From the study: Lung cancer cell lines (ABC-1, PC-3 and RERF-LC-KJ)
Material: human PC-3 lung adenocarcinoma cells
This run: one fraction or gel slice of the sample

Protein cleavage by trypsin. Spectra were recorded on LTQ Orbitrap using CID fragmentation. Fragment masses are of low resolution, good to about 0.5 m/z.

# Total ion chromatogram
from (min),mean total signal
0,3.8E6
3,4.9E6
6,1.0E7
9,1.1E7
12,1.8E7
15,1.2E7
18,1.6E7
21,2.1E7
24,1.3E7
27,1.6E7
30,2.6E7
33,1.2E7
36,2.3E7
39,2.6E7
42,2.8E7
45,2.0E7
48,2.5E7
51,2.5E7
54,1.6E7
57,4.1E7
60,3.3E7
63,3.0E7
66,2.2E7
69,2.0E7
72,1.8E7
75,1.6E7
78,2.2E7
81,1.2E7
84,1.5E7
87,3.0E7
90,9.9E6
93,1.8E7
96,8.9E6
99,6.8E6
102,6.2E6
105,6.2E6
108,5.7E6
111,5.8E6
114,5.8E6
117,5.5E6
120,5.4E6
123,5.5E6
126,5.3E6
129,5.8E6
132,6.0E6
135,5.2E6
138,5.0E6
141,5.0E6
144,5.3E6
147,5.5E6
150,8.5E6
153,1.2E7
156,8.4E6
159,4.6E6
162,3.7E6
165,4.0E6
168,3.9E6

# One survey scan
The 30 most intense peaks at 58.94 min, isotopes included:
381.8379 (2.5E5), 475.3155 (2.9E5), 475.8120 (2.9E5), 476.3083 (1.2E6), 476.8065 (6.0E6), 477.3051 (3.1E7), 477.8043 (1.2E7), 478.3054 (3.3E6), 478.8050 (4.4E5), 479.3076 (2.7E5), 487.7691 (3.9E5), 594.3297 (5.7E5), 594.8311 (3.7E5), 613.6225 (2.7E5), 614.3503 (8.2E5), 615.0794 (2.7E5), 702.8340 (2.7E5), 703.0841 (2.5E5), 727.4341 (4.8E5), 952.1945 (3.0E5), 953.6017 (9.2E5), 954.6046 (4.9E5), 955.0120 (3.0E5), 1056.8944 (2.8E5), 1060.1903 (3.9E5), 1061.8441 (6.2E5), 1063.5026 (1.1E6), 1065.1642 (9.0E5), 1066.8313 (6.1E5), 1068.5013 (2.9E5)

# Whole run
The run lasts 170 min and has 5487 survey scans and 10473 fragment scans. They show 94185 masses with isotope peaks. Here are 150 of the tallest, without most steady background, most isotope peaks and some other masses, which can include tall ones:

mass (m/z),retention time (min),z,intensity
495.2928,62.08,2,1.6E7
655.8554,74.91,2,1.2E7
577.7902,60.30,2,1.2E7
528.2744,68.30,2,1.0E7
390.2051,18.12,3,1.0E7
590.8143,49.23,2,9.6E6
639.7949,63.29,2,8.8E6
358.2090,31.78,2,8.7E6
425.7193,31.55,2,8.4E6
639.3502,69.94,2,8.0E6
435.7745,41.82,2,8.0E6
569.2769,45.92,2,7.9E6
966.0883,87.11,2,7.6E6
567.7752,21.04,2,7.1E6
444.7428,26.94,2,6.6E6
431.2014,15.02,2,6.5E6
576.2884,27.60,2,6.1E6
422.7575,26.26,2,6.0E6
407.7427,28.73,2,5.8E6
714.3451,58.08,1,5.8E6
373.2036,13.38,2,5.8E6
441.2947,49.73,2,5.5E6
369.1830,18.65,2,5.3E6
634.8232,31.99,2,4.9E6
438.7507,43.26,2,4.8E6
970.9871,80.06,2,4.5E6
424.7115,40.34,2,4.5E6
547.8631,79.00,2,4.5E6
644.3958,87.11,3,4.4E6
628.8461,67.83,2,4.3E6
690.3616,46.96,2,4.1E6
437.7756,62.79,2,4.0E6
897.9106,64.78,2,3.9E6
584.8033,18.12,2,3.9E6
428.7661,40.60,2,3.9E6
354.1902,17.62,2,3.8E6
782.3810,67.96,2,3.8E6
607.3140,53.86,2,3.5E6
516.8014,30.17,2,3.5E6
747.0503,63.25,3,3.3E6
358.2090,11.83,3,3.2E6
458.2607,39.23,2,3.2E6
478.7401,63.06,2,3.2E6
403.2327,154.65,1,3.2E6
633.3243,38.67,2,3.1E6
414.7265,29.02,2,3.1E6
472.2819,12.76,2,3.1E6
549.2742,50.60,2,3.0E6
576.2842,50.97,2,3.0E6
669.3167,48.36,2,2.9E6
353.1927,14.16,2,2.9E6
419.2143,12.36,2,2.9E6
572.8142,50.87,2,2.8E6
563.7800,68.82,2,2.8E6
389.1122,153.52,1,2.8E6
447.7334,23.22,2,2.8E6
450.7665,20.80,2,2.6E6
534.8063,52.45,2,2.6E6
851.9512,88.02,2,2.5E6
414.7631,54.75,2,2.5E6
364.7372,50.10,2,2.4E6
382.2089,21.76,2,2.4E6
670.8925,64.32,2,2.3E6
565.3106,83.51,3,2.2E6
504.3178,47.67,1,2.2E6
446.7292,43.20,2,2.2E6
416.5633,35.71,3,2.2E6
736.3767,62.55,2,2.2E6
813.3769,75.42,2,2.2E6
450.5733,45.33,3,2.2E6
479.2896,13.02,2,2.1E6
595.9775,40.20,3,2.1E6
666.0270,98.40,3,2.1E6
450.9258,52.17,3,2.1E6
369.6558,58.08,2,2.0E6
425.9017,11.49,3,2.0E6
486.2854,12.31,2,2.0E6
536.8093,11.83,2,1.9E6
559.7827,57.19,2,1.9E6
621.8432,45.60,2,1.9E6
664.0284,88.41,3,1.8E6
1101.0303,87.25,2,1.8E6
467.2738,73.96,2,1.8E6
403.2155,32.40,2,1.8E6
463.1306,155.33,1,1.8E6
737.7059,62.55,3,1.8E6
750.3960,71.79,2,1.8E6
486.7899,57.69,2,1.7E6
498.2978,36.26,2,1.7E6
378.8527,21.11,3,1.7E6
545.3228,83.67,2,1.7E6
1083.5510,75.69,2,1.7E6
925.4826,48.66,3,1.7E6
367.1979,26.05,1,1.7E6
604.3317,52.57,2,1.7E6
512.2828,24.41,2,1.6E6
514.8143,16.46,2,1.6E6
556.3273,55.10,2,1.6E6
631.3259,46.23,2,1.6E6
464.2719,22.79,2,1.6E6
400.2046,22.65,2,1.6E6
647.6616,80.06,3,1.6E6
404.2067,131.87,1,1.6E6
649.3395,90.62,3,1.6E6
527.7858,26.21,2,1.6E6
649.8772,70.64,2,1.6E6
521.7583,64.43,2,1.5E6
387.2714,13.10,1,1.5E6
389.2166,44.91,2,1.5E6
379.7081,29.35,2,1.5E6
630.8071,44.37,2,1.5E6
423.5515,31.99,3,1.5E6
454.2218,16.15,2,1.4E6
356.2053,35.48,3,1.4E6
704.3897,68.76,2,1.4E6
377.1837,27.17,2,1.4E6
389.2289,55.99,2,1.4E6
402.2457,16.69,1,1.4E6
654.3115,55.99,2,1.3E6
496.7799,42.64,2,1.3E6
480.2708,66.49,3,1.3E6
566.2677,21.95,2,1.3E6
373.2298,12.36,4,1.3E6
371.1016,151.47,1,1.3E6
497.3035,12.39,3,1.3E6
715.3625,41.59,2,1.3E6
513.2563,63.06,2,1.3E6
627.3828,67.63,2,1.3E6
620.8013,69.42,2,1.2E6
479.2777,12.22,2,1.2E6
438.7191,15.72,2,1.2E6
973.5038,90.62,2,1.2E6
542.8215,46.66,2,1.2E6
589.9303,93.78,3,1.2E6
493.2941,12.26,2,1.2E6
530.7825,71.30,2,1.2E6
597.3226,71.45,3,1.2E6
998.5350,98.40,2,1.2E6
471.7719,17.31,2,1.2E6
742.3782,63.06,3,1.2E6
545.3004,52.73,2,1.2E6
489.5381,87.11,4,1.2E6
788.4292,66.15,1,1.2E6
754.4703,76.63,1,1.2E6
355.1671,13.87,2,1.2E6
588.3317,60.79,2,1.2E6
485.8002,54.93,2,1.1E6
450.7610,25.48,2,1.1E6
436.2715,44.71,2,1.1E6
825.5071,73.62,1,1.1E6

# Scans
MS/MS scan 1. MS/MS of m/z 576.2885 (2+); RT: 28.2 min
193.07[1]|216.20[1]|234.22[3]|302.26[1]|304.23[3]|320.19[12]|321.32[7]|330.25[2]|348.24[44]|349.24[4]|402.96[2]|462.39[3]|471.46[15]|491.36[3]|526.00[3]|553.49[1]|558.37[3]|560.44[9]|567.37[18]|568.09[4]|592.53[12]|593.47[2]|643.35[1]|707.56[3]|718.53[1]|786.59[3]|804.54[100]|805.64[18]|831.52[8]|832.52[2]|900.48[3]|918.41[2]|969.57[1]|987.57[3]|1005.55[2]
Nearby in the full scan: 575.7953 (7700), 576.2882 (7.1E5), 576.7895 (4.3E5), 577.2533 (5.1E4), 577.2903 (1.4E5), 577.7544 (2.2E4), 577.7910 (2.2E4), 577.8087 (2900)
Identified fragments: 234.22 (y2+); 304.23 (y3-NH3+); 320.19 (a3+); 321.32 (y3+); 330.25 (b3-H2O+); 348.24 (b3+); 462.39 (y9-H2O++); 471.46 (y9++); 491.36 (y5+); 560.44 (b5+); 567.37 (precursor-H2O++); 592.53 (y6+); 593.47 (y6+ 13C); 643.35 (b6-H2O+); 707.56 (y7+); 718.53 (b7+); 786.59 (y8-H2O+); 804.54 (y8+); 805.64 (y8+ 13C); 831.52 (b8+); 832.52 (b8+ 13C); 900.48 (b9-H2O+); 987.57 (b10-H2O+); 1005.55 (b10+)
First choice: (-17.03)-QVHPDTGISSK, almost certain, 99%

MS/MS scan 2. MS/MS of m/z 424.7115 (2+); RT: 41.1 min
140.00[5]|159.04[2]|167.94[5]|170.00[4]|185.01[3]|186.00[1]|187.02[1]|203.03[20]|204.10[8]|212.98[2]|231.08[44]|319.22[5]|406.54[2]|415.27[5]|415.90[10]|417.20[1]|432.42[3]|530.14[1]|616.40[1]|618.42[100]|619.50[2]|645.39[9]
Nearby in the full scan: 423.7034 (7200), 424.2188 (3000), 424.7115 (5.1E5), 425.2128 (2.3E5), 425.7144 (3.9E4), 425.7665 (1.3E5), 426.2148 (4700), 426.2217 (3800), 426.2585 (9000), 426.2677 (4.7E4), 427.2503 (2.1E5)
Identified fragments: 203.03 (a2+); 231.08 (b2+); 319.22 (y3+); 415.27 (y4-NH3+); 415.90 (precursor-H2O++); 432.42 (y4+); 618.42 (y5+); 619.50 (y5+ 13C); 645.39 (b5+)
First choice: TEWLDGK, almost certain, 98%

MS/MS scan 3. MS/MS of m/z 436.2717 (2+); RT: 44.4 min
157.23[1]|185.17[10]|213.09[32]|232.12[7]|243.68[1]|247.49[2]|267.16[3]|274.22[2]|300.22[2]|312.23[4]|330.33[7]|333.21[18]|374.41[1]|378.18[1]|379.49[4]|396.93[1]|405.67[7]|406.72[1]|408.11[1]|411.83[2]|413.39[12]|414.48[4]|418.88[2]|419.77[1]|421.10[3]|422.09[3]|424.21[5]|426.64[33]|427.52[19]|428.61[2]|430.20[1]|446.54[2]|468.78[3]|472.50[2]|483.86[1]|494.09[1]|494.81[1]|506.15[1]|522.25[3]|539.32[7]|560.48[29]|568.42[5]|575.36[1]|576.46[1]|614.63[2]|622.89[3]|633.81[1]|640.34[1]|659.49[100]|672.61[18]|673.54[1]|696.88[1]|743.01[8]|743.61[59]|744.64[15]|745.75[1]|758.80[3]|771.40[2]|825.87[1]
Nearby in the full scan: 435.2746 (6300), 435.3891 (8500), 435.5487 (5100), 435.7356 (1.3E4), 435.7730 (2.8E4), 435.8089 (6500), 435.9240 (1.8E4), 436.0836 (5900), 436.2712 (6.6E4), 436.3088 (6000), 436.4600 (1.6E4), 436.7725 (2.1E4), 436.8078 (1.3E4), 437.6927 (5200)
Identified fragments: 185.17 (a2+); 213.09 (b2+); 232.12 (y2+); 312.23 (b3+); 330.33 (y6++); 333.21 (y3+); 522.25 (b5-NH3+); 539.32 (b5+); 560.48 (y5+); 659.49 (y6+)
First choice: IVVNLTGR, almost certain, 99%

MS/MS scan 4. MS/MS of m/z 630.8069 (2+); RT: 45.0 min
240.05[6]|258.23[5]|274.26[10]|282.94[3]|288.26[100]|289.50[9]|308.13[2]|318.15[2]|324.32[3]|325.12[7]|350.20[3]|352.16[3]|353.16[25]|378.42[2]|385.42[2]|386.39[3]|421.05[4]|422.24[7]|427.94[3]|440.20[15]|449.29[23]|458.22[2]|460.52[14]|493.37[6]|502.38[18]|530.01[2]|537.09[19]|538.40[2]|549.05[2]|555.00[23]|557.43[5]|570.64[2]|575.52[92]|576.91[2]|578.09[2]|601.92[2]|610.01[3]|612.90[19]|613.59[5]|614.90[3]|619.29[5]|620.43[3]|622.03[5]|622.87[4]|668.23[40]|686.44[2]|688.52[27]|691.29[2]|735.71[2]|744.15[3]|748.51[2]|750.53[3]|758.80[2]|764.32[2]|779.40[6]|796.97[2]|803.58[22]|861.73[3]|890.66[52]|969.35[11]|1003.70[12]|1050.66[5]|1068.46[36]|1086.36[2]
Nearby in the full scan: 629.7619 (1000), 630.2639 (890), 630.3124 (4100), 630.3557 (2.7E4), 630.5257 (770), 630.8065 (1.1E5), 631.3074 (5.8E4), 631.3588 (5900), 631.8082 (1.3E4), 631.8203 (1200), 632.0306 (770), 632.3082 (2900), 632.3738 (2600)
Identified fragments: 258.23 (b2+); 274.26 (y2+); 288.26 (y5++); 353.16 (b3-H2O+); 440.20 (b4-H2O+); 460.52 (y4+); 502.38 (y9++); 575.52 (y5+); 686.44 (b6+); 688.52 (y6+); 803.58 (y7+); 890.66 (y8+); 1003.70 (y9+)
First choice: EQISDIDDAVR, almost certain, 99%

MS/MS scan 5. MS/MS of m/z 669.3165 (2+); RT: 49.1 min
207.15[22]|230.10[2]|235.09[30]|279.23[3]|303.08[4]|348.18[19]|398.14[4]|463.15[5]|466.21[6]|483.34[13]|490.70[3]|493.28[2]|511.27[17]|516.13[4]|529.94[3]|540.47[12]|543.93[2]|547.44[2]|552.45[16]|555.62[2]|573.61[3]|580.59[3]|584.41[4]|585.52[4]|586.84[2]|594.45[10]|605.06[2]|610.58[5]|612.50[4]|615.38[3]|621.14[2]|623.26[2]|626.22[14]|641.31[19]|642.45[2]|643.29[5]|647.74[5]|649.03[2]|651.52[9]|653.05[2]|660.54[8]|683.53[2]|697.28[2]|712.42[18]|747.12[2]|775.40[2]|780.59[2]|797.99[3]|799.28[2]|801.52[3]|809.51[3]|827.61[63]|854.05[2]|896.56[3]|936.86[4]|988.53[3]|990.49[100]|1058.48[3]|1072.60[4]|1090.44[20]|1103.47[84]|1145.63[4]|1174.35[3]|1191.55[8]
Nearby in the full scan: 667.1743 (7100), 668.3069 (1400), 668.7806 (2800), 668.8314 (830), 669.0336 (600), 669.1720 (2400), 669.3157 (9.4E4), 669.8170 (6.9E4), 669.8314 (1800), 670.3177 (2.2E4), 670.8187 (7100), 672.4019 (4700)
Identified fragments: 207.15 (a2+); 230.10 (y2-H2O+); 235.09 (b2+); 348.18 (b3+); 483.34 (a4+); 493.28 (b4-H2O+); 511.27 (b4+); 552.45 (y9++); 623.26 (y5-H2O+); 626.22 (b5+); 641.31 (y5+); 642.45 (y5+ 13C); 697.28 (b6+); 712.42 (y6+); 827.61 (y7+); 990.49 (y8+); 1072.60 (b9-H2O+); 1090.44 (b9+); 1103.47 (y9+); 1191.55 (b10+)
First choice: YALYDATYETK, almost certain, 99%

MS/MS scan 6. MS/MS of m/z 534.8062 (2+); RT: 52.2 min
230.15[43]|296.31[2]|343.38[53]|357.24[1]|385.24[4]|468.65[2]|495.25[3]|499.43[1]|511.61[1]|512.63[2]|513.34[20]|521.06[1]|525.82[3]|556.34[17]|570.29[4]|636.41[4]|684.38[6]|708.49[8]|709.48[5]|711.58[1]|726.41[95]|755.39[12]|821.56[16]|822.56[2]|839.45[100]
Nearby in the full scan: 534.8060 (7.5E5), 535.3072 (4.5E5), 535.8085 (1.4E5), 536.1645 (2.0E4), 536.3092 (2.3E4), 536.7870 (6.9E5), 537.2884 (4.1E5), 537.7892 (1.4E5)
Identified fragments: 230.15 (y2+); 343.38 (y3+); 385.24 (b4+); 495.25 (b5-H2O+); 513.34 (b5+); 525.82 (precursor-H2O++); 556.34 (y6+); 570.29 (b6+); 684.38 (y7+); 708.49 (b8-H2O+); 726.41 (b8+); 755.39 (y8+); 821.56 (b9-H2O+); 839.45 (b9+)
First choice: VTIAQGGVLPN, almost certain, 99%

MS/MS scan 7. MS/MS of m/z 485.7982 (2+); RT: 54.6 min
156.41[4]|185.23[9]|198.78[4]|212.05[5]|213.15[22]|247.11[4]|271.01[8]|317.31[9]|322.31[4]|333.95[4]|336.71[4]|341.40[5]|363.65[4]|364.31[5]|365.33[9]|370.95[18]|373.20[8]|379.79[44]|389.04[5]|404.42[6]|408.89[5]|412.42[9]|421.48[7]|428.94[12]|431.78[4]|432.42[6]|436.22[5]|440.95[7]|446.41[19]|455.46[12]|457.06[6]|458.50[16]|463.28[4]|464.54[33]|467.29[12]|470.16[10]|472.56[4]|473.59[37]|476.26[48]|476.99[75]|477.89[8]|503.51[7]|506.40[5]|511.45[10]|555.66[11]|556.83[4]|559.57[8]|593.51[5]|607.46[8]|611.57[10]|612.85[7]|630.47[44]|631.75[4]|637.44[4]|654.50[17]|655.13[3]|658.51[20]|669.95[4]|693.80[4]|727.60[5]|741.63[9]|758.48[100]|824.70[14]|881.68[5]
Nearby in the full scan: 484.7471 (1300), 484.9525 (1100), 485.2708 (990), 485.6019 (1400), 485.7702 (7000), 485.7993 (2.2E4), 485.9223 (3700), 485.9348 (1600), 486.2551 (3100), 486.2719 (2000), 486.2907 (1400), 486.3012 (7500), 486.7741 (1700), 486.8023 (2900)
Identified fragments: 185.23 (a2+); 213.15 (b2+); 317.31 (y3+); 341.40 (b3+); 370.95 (y7-H2O++); 379.79 (y7++); 412.42 (b4+); 446.41 (y4+); 476.99 (precursor-H2O++); 559.57 (y5+); 630.47 (y6+); 637.44 (b6-NH3+); 654.50 (b6+); 758.48 (y7+); 824.70 (b8+)
First choice: VLQALEGLK, almost certain, 98%

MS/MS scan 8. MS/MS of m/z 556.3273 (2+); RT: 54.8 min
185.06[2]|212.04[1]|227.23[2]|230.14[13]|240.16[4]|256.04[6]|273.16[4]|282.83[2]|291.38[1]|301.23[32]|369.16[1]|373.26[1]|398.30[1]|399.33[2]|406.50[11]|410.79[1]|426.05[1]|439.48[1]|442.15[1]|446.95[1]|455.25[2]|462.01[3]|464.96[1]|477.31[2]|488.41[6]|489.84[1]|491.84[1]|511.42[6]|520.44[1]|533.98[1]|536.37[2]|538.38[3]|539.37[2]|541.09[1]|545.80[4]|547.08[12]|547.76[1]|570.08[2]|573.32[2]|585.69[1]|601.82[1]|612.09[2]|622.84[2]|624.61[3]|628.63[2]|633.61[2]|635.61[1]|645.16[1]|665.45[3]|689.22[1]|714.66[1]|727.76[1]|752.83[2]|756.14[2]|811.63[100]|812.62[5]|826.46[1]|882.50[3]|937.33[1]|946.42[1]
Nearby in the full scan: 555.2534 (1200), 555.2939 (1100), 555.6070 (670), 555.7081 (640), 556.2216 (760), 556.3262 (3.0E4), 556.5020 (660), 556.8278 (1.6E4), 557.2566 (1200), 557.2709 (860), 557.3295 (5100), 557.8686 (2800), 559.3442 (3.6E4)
Identified fragments: 230.14 (b3+); 301.23 (b4+); 406.50 (y7++); 477.31 (y9++); 488.41 (y4+); 511.42 (b6+); 547.08 (precursor-H2O++); 624.61 (b7+); 811.63 (y7+); 812.62 (y7+ 13C); 882.50 (y8+)
First choice: TGAAPIIDVVR, almost certain, 99%

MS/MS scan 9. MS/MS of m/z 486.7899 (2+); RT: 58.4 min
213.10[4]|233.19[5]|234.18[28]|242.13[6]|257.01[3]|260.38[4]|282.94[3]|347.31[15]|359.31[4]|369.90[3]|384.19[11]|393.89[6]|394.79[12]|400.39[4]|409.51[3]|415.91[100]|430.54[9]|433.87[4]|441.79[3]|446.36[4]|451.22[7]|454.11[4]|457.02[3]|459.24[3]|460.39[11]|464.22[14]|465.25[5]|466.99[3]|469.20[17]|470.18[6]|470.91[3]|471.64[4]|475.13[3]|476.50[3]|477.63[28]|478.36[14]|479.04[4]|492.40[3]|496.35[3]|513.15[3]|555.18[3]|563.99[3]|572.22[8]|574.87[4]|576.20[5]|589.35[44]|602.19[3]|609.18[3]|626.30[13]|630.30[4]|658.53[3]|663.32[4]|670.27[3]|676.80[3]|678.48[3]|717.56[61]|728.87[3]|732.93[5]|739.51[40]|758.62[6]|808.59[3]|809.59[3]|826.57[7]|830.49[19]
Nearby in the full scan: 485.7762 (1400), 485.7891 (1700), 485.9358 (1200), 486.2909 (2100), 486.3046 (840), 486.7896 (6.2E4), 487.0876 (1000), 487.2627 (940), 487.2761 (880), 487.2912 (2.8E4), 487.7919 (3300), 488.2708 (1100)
Identified fragments: 234.18 (y2+); 347.31 (y3+); 384.19 (b4+); 415.91 (y7++); 460.39 (y4+); 477.63 (precursor-H2O++); 496.35 (b5-NH3+); 589.35 (y5+); 626.30 (b6+); 717.56 (y6+); 739.51 (b7+); 808.59 (b8-H2O+); 826.57 (b8+); 830.49 (y7+)
First choice: AALQELLSK, almost certain, 99%

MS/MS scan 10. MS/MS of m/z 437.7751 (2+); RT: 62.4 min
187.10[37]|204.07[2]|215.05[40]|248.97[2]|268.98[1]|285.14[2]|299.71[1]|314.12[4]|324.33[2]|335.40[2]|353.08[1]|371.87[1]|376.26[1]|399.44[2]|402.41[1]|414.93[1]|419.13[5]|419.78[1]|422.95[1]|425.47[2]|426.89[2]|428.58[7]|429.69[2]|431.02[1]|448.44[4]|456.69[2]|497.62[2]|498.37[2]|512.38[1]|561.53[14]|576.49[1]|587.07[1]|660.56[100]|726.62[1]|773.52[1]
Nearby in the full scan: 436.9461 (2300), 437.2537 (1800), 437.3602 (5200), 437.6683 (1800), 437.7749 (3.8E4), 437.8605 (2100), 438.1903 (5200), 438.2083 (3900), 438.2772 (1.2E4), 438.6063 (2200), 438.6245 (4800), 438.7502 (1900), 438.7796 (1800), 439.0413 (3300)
Identified fragments: 187.10 (a2+); 204.07 (y2+); 215.05 (b2+); 314.12 (b3+); 399.44 (a4+); 448.44 (y4+); 561.53 (y5+); 660.56 (y6+)
First choice: TLVLLMGK, almost certain, 99%

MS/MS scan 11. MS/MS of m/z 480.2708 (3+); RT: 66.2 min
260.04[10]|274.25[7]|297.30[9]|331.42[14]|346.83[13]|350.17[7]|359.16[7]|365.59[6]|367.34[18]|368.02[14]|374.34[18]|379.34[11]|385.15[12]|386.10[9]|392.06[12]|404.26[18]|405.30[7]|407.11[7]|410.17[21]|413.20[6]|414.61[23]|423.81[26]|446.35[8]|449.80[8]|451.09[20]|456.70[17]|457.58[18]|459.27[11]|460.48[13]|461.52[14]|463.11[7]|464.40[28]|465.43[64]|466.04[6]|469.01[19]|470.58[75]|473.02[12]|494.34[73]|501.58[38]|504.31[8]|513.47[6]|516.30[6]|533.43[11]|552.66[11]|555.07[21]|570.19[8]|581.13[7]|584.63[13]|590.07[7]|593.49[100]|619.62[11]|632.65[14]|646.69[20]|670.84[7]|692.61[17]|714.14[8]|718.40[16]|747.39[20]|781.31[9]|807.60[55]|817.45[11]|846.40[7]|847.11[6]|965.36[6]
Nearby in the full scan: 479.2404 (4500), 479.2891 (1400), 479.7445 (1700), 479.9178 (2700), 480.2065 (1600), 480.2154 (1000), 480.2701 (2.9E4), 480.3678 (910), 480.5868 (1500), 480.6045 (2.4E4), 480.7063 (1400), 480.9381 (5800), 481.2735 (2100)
Identified fragments: 297.30 (y5++); 331.42 (y3+); 346.83 (y6++); 374.34 (b7++); 404.26 (y7++); 423.81 (b8++); 464.40 (b9-H2O++); 494.34 (y4+); 501.58 (b5+); 555.07 (b10++); 593.49 (y5+); 632.65 (b6+); 692.61 (y6+); 747.39 (b7+); 807.60 (y7+); 846.40 (b8+)
First choice: KTVTAMDVVYALK, almost certain, 99%

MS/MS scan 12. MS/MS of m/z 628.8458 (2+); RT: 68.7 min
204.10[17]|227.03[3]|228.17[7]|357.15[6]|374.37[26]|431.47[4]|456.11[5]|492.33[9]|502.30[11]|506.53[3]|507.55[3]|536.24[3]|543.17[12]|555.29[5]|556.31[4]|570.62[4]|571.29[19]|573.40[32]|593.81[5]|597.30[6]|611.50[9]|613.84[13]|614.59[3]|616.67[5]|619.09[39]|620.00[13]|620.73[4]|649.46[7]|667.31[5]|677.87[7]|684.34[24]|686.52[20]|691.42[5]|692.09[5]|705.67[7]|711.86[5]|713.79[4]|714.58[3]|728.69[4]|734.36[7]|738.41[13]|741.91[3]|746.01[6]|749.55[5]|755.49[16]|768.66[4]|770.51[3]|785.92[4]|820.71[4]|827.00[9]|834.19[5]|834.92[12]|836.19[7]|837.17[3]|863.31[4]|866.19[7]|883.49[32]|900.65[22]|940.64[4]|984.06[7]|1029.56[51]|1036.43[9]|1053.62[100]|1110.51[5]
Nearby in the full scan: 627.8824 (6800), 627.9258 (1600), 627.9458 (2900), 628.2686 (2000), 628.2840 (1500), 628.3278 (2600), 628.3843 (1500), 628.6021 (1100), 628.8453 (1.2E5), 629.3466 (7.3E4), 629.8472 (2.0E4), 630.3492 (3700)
Identified fragments: 204.10 (y2+); 228.17 (b2+); 357.15 (b3+); 374.37 (y4+); 502.30 (y5+); 571.29 (b5+); 573.40 (y6+); 667.31 (b6-NH3+); 684.34 (b6+); 686.52 (y7+); 738.41 (b7-NH3+); 755.49 (b7+); 883.49 (b8+); 900.65 (y9+); 940.64 (b9+); 1029.56 (y10+); 1053.62 (b10+); 1110.51 (b11+)
First choice: NIEDVIAQGIGK, almost certain, 99%

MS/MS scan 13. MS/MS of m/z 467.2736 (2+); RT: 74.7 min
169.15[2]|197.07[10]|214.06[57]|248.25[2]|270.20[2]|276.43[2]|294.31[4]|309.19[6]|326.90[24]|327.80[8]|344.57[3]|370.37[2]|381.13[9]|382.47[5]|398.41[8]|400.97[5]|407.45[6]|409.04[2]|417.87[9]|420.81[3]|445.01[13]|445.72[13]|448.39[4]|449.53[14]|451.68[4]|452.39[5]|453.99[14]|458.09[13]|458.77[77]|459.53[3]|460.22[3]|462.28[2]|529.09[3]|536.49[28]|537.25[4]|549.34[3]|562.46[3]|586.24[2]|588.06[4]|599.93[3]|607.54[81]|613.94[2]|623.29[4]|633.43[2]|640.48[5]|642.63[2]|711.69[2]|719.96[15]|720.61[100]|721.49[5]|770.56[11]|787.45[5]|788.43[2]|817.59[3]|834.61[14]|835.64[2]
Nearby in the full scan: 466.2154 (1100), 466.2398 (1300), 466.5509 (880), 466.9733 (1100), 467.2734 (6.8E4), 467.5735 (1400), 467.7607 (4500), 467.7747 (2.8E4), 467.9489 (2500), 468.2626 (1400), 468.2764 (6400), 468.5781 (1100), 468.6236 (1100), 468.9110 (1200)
Identified fragments: 197.07 (b2-NH3+); 214.06 (b2+); 294.31 (y2+); 309.19 (b3-H2O+); 398.41 (b4+); 407.45 (y3+); 417.87 (y7++); 536.49 (y4+); 607.54 (y5+); 640.48 (b6+); 720.61 (y6+); 721.49 (y6+ 13C); 770.56 (b7-NH3+); 787.45 (b7+); 788.43 (b7+ 13C); 817.59 (y7-NH3+); 834.61 (y7+); 835.64 (y7+ 13C)
First choice: VNLAELFK, almost certain, 99%

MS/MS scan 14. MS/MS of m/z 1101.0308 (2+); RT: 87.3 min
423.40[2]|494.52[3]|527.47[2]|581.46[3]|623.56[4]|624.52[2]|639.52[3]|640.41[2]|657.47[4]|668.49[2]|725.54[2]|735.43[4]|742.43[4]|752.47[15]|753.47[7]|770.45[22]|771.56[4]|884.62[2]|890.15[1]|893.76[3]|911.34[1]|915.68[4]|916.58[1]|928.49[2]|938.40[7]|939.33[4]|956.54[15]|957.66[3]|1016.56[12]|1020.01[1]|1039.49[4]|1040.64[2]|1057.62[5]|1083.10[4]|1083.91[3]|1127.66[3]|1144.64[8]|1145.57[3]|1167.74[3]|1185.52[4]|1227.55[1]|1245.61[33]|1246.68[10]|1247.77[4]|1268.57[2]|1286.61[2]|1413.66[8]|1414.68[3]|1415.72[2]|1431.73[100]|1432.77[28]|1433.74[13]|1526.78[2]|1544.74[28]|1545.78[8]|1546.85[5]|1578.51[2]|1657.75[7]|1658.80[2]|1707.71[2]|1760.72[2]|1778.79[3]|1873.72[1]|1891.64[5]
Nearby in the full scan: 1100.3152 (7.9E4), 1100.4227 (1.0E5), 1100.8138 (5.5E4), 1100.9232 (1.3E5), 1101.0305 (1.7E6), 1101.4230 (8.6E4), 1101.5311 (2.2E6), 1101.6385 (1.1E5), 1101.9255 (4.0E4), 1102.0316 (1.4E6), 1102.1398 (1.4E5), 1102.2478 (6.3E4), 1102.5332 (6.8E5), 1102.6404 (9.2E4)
Identified fragments: 423.40 (y3+); 494.52 (y4+); 657.47 (b6+); 735.43 (y6-NH3+); 742.43 (a7+); 752.47 (y6+ or b7-H2O+); 770.45 (b7+); 771.56 (b7+ 13C); 893.76 (y14++); 915.68 (y7+); 916.58 (y7+ 13C); 928.49 (a8+); 938.40 (b8-H2O+); 939.33 (b8-H2O+ 13C); 956.54 (b8+); 957.66 (b8+ 13C); 1016.56 (y8+); 1039.49 (b9-H2O+); 1057.62 (b9+); 1127.66 (y9-NH3+); 1144.64 (y9+); 1145.57 (y9+ 13C); 1167.74 (b10-H2O+); 1185.52 (b10+); 1245.61 (y10+); 1246.68 (y10+ 13C); 1286.61 (b11+); 1413.66 (y11-H2O+); 1431.73 (y11+); 1432.77 (y11+ 13C); 1526.78 (y12-H2O+); 1544.74 (y12+); 1545.78 (y12+ 13C); 1707.71 (b14+); 1760.72 (b15-H2O+); 1778.79 (b15+)
First choice: GWGDQLIWTQTYEEALYK, almost certain, 99%

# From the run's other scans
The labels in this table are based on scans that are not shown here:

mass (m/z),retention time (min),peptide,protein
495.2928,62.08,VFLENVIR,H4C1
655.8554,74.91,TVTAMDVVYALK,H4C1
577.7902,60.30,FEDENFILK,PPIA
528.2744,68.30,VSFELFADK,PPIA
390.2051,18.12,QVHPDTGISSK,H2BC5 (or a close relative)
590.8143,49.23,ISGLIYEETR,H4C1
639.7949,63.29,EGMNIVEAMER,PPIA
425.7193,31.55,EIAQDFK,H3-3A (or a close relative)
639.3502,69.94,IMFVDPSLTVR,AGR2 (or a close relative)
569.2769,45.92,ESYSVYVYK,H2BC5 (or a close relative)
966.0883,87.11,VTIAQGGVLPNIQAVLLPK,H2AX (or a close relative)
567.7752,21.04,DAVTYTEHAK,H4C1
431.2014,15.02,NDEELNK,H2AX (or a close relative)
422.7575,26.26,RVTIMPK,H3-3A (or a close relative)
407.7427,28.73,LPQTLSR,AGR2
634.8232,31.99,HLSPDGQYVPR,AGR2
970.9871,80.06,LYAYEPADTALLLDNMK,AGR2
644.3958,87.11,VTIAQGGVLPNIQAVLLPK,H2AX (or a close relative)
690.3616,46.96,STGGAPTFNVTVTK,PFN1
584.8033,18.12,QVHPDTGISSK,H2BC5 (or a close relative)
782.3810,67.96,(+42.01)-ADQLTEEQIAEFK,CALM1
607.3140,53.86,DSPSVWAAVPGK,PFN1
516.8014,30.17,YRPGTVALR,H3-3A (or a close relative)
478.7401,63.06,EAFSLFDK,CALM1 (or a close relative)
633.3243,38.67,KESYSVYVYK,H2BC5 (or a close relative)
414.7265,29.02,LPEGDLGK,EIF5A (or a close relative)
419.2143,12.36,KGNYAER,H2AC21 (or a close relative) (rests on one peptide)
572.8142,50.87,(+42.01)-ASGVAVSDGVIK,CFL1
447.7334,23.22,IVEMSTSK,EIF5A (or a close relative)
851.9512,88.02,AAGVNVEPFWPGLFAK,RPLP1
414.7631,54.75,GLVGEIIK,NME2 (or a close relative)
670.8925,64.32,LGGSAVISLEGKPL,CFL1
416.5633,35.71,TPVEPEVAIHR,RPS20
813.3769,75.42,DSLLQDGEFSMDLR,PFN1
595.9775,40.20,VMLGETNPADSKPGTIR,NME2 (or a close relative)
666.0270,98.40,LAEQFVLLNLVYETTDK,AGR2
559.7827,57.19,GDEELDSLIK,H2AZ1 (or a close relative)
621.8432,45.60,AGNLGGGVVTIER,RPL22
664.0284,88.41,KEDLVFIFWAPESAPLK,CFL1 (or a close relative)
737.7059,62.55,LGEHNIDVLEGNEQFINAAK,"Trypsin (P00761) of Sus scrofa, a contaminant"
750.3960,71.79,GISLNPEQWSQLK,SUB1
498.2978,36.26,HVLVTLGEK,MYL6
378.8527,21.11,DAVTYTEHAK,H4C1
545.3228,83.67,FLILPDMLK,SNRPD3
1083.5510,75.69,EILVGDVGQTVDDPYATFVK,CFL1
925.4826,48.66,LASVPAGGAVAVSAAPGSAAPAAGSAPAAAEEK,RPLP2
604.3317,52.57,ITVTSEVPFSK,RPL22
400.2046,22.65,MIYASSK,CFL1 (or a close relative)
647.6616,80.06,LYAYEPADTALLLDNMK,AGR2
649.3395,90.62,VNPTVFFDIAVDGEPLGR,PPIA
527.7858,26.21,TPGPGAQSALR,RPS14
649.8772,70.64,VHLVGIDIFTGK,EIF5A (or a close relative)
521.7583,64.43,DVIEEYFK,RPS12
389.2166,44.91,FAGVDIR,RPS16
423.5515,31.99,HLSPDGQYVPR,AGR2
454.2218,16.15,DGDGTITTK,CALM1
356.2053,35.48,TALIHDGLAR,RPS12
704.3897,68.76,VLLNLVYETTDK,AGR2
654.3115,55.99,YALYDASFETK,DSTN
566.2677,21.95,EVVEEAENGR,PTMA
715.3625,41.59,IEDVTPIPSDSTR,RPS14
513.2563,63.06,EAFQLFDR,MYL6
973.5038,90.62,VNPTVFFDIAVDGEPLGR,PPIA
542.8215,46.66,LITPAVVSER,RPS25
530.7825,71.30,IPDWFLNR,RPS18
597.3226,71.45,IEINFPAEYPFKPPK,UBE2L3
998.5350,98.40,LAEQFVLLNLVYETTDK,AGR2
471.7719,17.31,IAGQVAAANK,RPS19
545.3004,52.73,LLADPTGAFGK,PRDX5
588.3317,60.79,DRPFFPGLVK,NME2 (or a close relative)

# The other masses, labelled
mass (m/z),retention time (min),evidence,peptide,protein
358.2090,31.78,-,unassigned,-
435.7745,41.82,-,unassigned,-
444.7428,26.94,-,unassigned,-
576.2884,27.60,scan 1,(-17.03)-QVHPDTGISSK,H2BC5 (or a close relative)
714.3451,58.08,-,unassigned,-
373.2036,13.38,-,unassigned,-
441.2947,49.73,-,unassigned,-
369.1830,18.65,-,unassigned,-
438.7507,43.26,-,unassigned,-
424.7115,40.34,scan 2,TEWLDGK,PPIA (or a close relative)
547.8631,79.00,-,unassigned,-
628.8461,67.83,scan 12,NIEDVIAQGIGK,RPLP2
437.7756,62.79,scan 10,TLVLLMGK,PFN1
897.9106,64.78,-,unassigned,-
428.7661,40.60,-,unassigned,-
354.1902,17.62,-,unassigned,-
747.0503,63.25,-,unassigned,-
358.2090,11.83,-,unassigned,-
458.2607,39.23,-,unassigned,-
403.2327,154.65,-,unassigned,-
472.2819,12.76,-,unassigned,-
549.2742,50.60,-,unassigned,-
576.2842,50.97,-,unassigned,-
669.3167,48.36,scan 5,YALYDATYETK,CFL1 (or a close relative)
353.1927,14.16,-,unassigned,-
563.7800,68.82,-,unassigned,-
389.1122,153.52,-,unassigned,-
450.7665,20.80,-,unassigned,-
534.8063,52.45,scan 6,VTIAQGGVLPN,H2AX (or a close relative)
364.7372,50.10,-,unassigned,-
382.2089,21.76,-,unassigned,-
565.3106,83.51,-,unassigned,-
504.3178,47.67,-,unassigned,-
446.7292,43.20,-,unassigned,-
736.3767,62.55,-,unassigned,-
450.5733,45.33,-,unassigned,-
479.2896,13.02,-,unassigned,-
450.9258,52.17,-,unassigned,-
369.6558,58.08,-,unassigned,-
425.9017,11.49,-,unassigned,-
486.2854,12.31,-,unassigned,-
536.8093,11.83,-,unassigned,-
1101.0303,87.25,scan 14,GWGDQLIWTQTYEEALYK,AGR2
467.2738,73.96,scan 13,VNLAELFK,PRDX5
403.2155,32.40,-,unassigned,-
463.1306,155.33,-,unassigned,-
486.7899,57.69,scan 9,AALQELLSK,RPS25
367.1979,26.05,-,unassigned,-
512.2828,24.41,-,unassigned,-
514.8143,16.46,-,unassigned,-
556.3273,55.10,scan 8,TGAAPIIDVVR,RPL27A
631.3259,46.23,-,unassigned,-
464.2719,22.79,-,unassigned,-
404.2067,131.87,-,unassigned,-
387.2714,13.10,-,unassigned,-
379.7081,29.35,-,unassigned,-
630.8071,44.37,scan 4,EQISDIDDAVR,SUB1
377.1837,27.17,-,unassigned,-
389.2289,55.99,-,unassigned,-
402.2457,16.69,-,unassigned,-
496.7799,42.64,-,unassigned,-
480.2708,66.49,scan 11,KTVTAMDVVYALK,H4C1
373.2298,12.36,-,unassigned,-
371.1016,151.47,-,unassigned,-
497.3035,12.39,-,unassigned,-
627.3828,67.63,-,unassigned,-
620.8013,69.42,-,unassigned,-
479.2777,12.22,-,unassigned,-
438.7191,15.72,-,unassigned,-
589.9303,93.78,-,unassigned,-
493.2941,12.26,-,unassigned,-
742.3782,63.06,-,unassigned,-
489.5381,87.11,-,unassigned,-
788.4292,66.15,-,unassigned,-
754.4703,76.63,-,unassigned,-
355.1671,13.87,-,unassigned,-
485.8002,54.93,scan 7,VLQALEGLK,RPS19
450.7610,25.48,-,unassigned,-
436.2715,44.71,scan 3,IVVNLTGR,RPS15A
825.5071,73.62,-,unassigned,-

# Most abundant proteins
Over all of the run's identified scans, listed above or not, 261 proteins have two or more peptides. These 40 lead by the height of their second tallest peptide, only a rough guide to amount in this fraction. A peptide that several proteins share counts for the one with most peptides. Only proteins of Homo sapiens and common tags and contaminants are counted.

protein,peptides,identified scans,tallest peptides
"Histone H4 (H4C1, P62805)",7,68,1.6E7 1.2E7 9.6E6
"Histone H2AX (H2AX, P16104)",10,82,1.4E7 1.1E7 7.6E6
"Histone H2B type 1-D (H2BC5, P58876) (or a close relative)",8,67,3.1E7 1.0E7 9.7E6
"Peptidyl-prolyl cis-trans isomerase A (PPIA, P62937)",12,45,1.2E7 1.0E7 8.8E6
"Histone H3.3 (H3-3A, P84243) (or a close relative)",4,11,1.3E7 8.4E6 6.0E6
"Anterior gradient protein 2 homolog (AGR2, O95994)",9,70,8.0E6 5.8E6 4.9E6
"Profilin-1 (PFN1, P07737)",7,28,4.1E6 4.0E6 3.7E6
"Calmodulin-1 (CALM1, P0DP23)",9,22,3.8E6 3.2E6 1.4E6
"Cofilin-1 (CFL1, P23528)",10,25,2.9E6 2.8E6 2.3E6
"Eukaryotic translation initiation factor 5A-1 (EIF5A, P63241)",12,19,3.1E6 2.8E6 2.7E6
"Isoform 3 of Nucleoside diphosphate kinase B (NME2, P22392-2) (or a close relative)",13,28,2.5E6 2.1E6 1.9E6
"Trypsin (P00761, Sus scrofa), a common contaminant",4,11,6.2E6 1.8E6 7.5E5
"Large ribosomal subunit protein P2 (RPLP2, P05387)",10,23,4.3E6 1.7E6 1.2E6
"Myosin light polypeptide 6 (MYL6, P60660)",8,12,2.0E6 1.7E6 1.3E6
"Large ribosomal subunit protein eL22 (RPL22, P35268)",2,3,1.9E6 1.7E6
"Activated RNA polymerase II transcriptional coactivator p15 (SUB1, P53999)",6,15,1.8E6 1.5E6 1.4E6
"Small ribosomal subunit protein eS12 (RPS12, P25398)",4,8,1.5E6 1.4E6 2.6E4
"Prothymosin alpha (PTMA, P06454)",6,18,3.7E6 1.3E6 2.6E5
"Small ribosomal subunit protein uS11 (RPS14, P62263)",7,14,1.6E6 1.3E6 7.3E5
"Peroxiredoxin-5, mitochondrial (PRDX5, P30044)",8,13,1.8E6 1.2E6 1.0E6
"Small ribosomal subunit protein eS25 (RPS25, P62851)",5,9,1.7E6 1.2E6 9.9E5
"Small ribosomal subunit protein uS9 (RPS16, P62249)",8,12,1.5E6 1.1E6 1.1E6
"Small ribosomal subunit protein uS8 (RPS15A, P62244)",7,12,1.2E6 1.1E6 5.4E5
"Small ribosomal subunit protein eS19 (RPS19, P39019)",8,11,1.2E6 1.1E6 1.0E6
"Ubiquitin-conjugating enzyme E2 L3 (UBE2L3, P68036)",5,11,1.2E6 1.0E6 9.7E5
"Large ribosomal subunit protein uL14 (RPL23, P62829)",5,9,1.4E6 1.0E6 2.4E4
"Small ribosomal subunit protein uS15 (RPS13, P62277)",5,5,1.1E6 1.0E6 5.7E5
"Small nuclear ribonucleoprotein Sm D3 (SNRPD3, P62318)",3,4,1.7E6 9.9E5 0
"Large ribosomal subunit protein eL27 (RPL27, P61353)",4,6,9.6E5 9.4E5 2.6E5
"Ubiquitin-conjugating enzyme E2 variant 1 (UBE2V1, Q13404)",8,9,1.4E6 8.9E5 6.8E5
"Small ribosomal subunit protein uS13 (RPS18, P62269)",8,14,1.2E6 8.1E5 7.5E5
"Small ribosomal subunit protein eS26 (RPS26, P62854)",3,7,1.1E6 8.1E5 5.6E5
"Destrin (DSTN, P60981)",4,8,1.3E6 7.7E5 4.0E5
"Low molecular weight phosphotyrosine protein phosphatase (ACP1, P24666)",6,7,7.5E5 7.3E5 5.8E5
"Ubiquitin-conjugating enzyme E2 N (UBE2N, P61088)",3,8,7.8E5 6.9E5 3.9E5
"Small ribosomal subunit protein eS17 (RPS17, P08708)",6,9,8.3E5 6.6E5 4.3E5
"Fatty acid-binding protein 5 (FABP5, Q01469)",3,4,9.7E5 6.4E5 0
"Cytochrome c (CYCS, P99999)",5,6,7.0E5 5.9E5 4.0E5
"Histone H2A.Z (H2AZ1, P0C0S5) (or a close relative)",2,3,1.9E6 5.6E5
"Protein canopy homolog 2 (CNPY2, Q9Y2B0)",7,10,6.7E5 5.1E5 4.7E5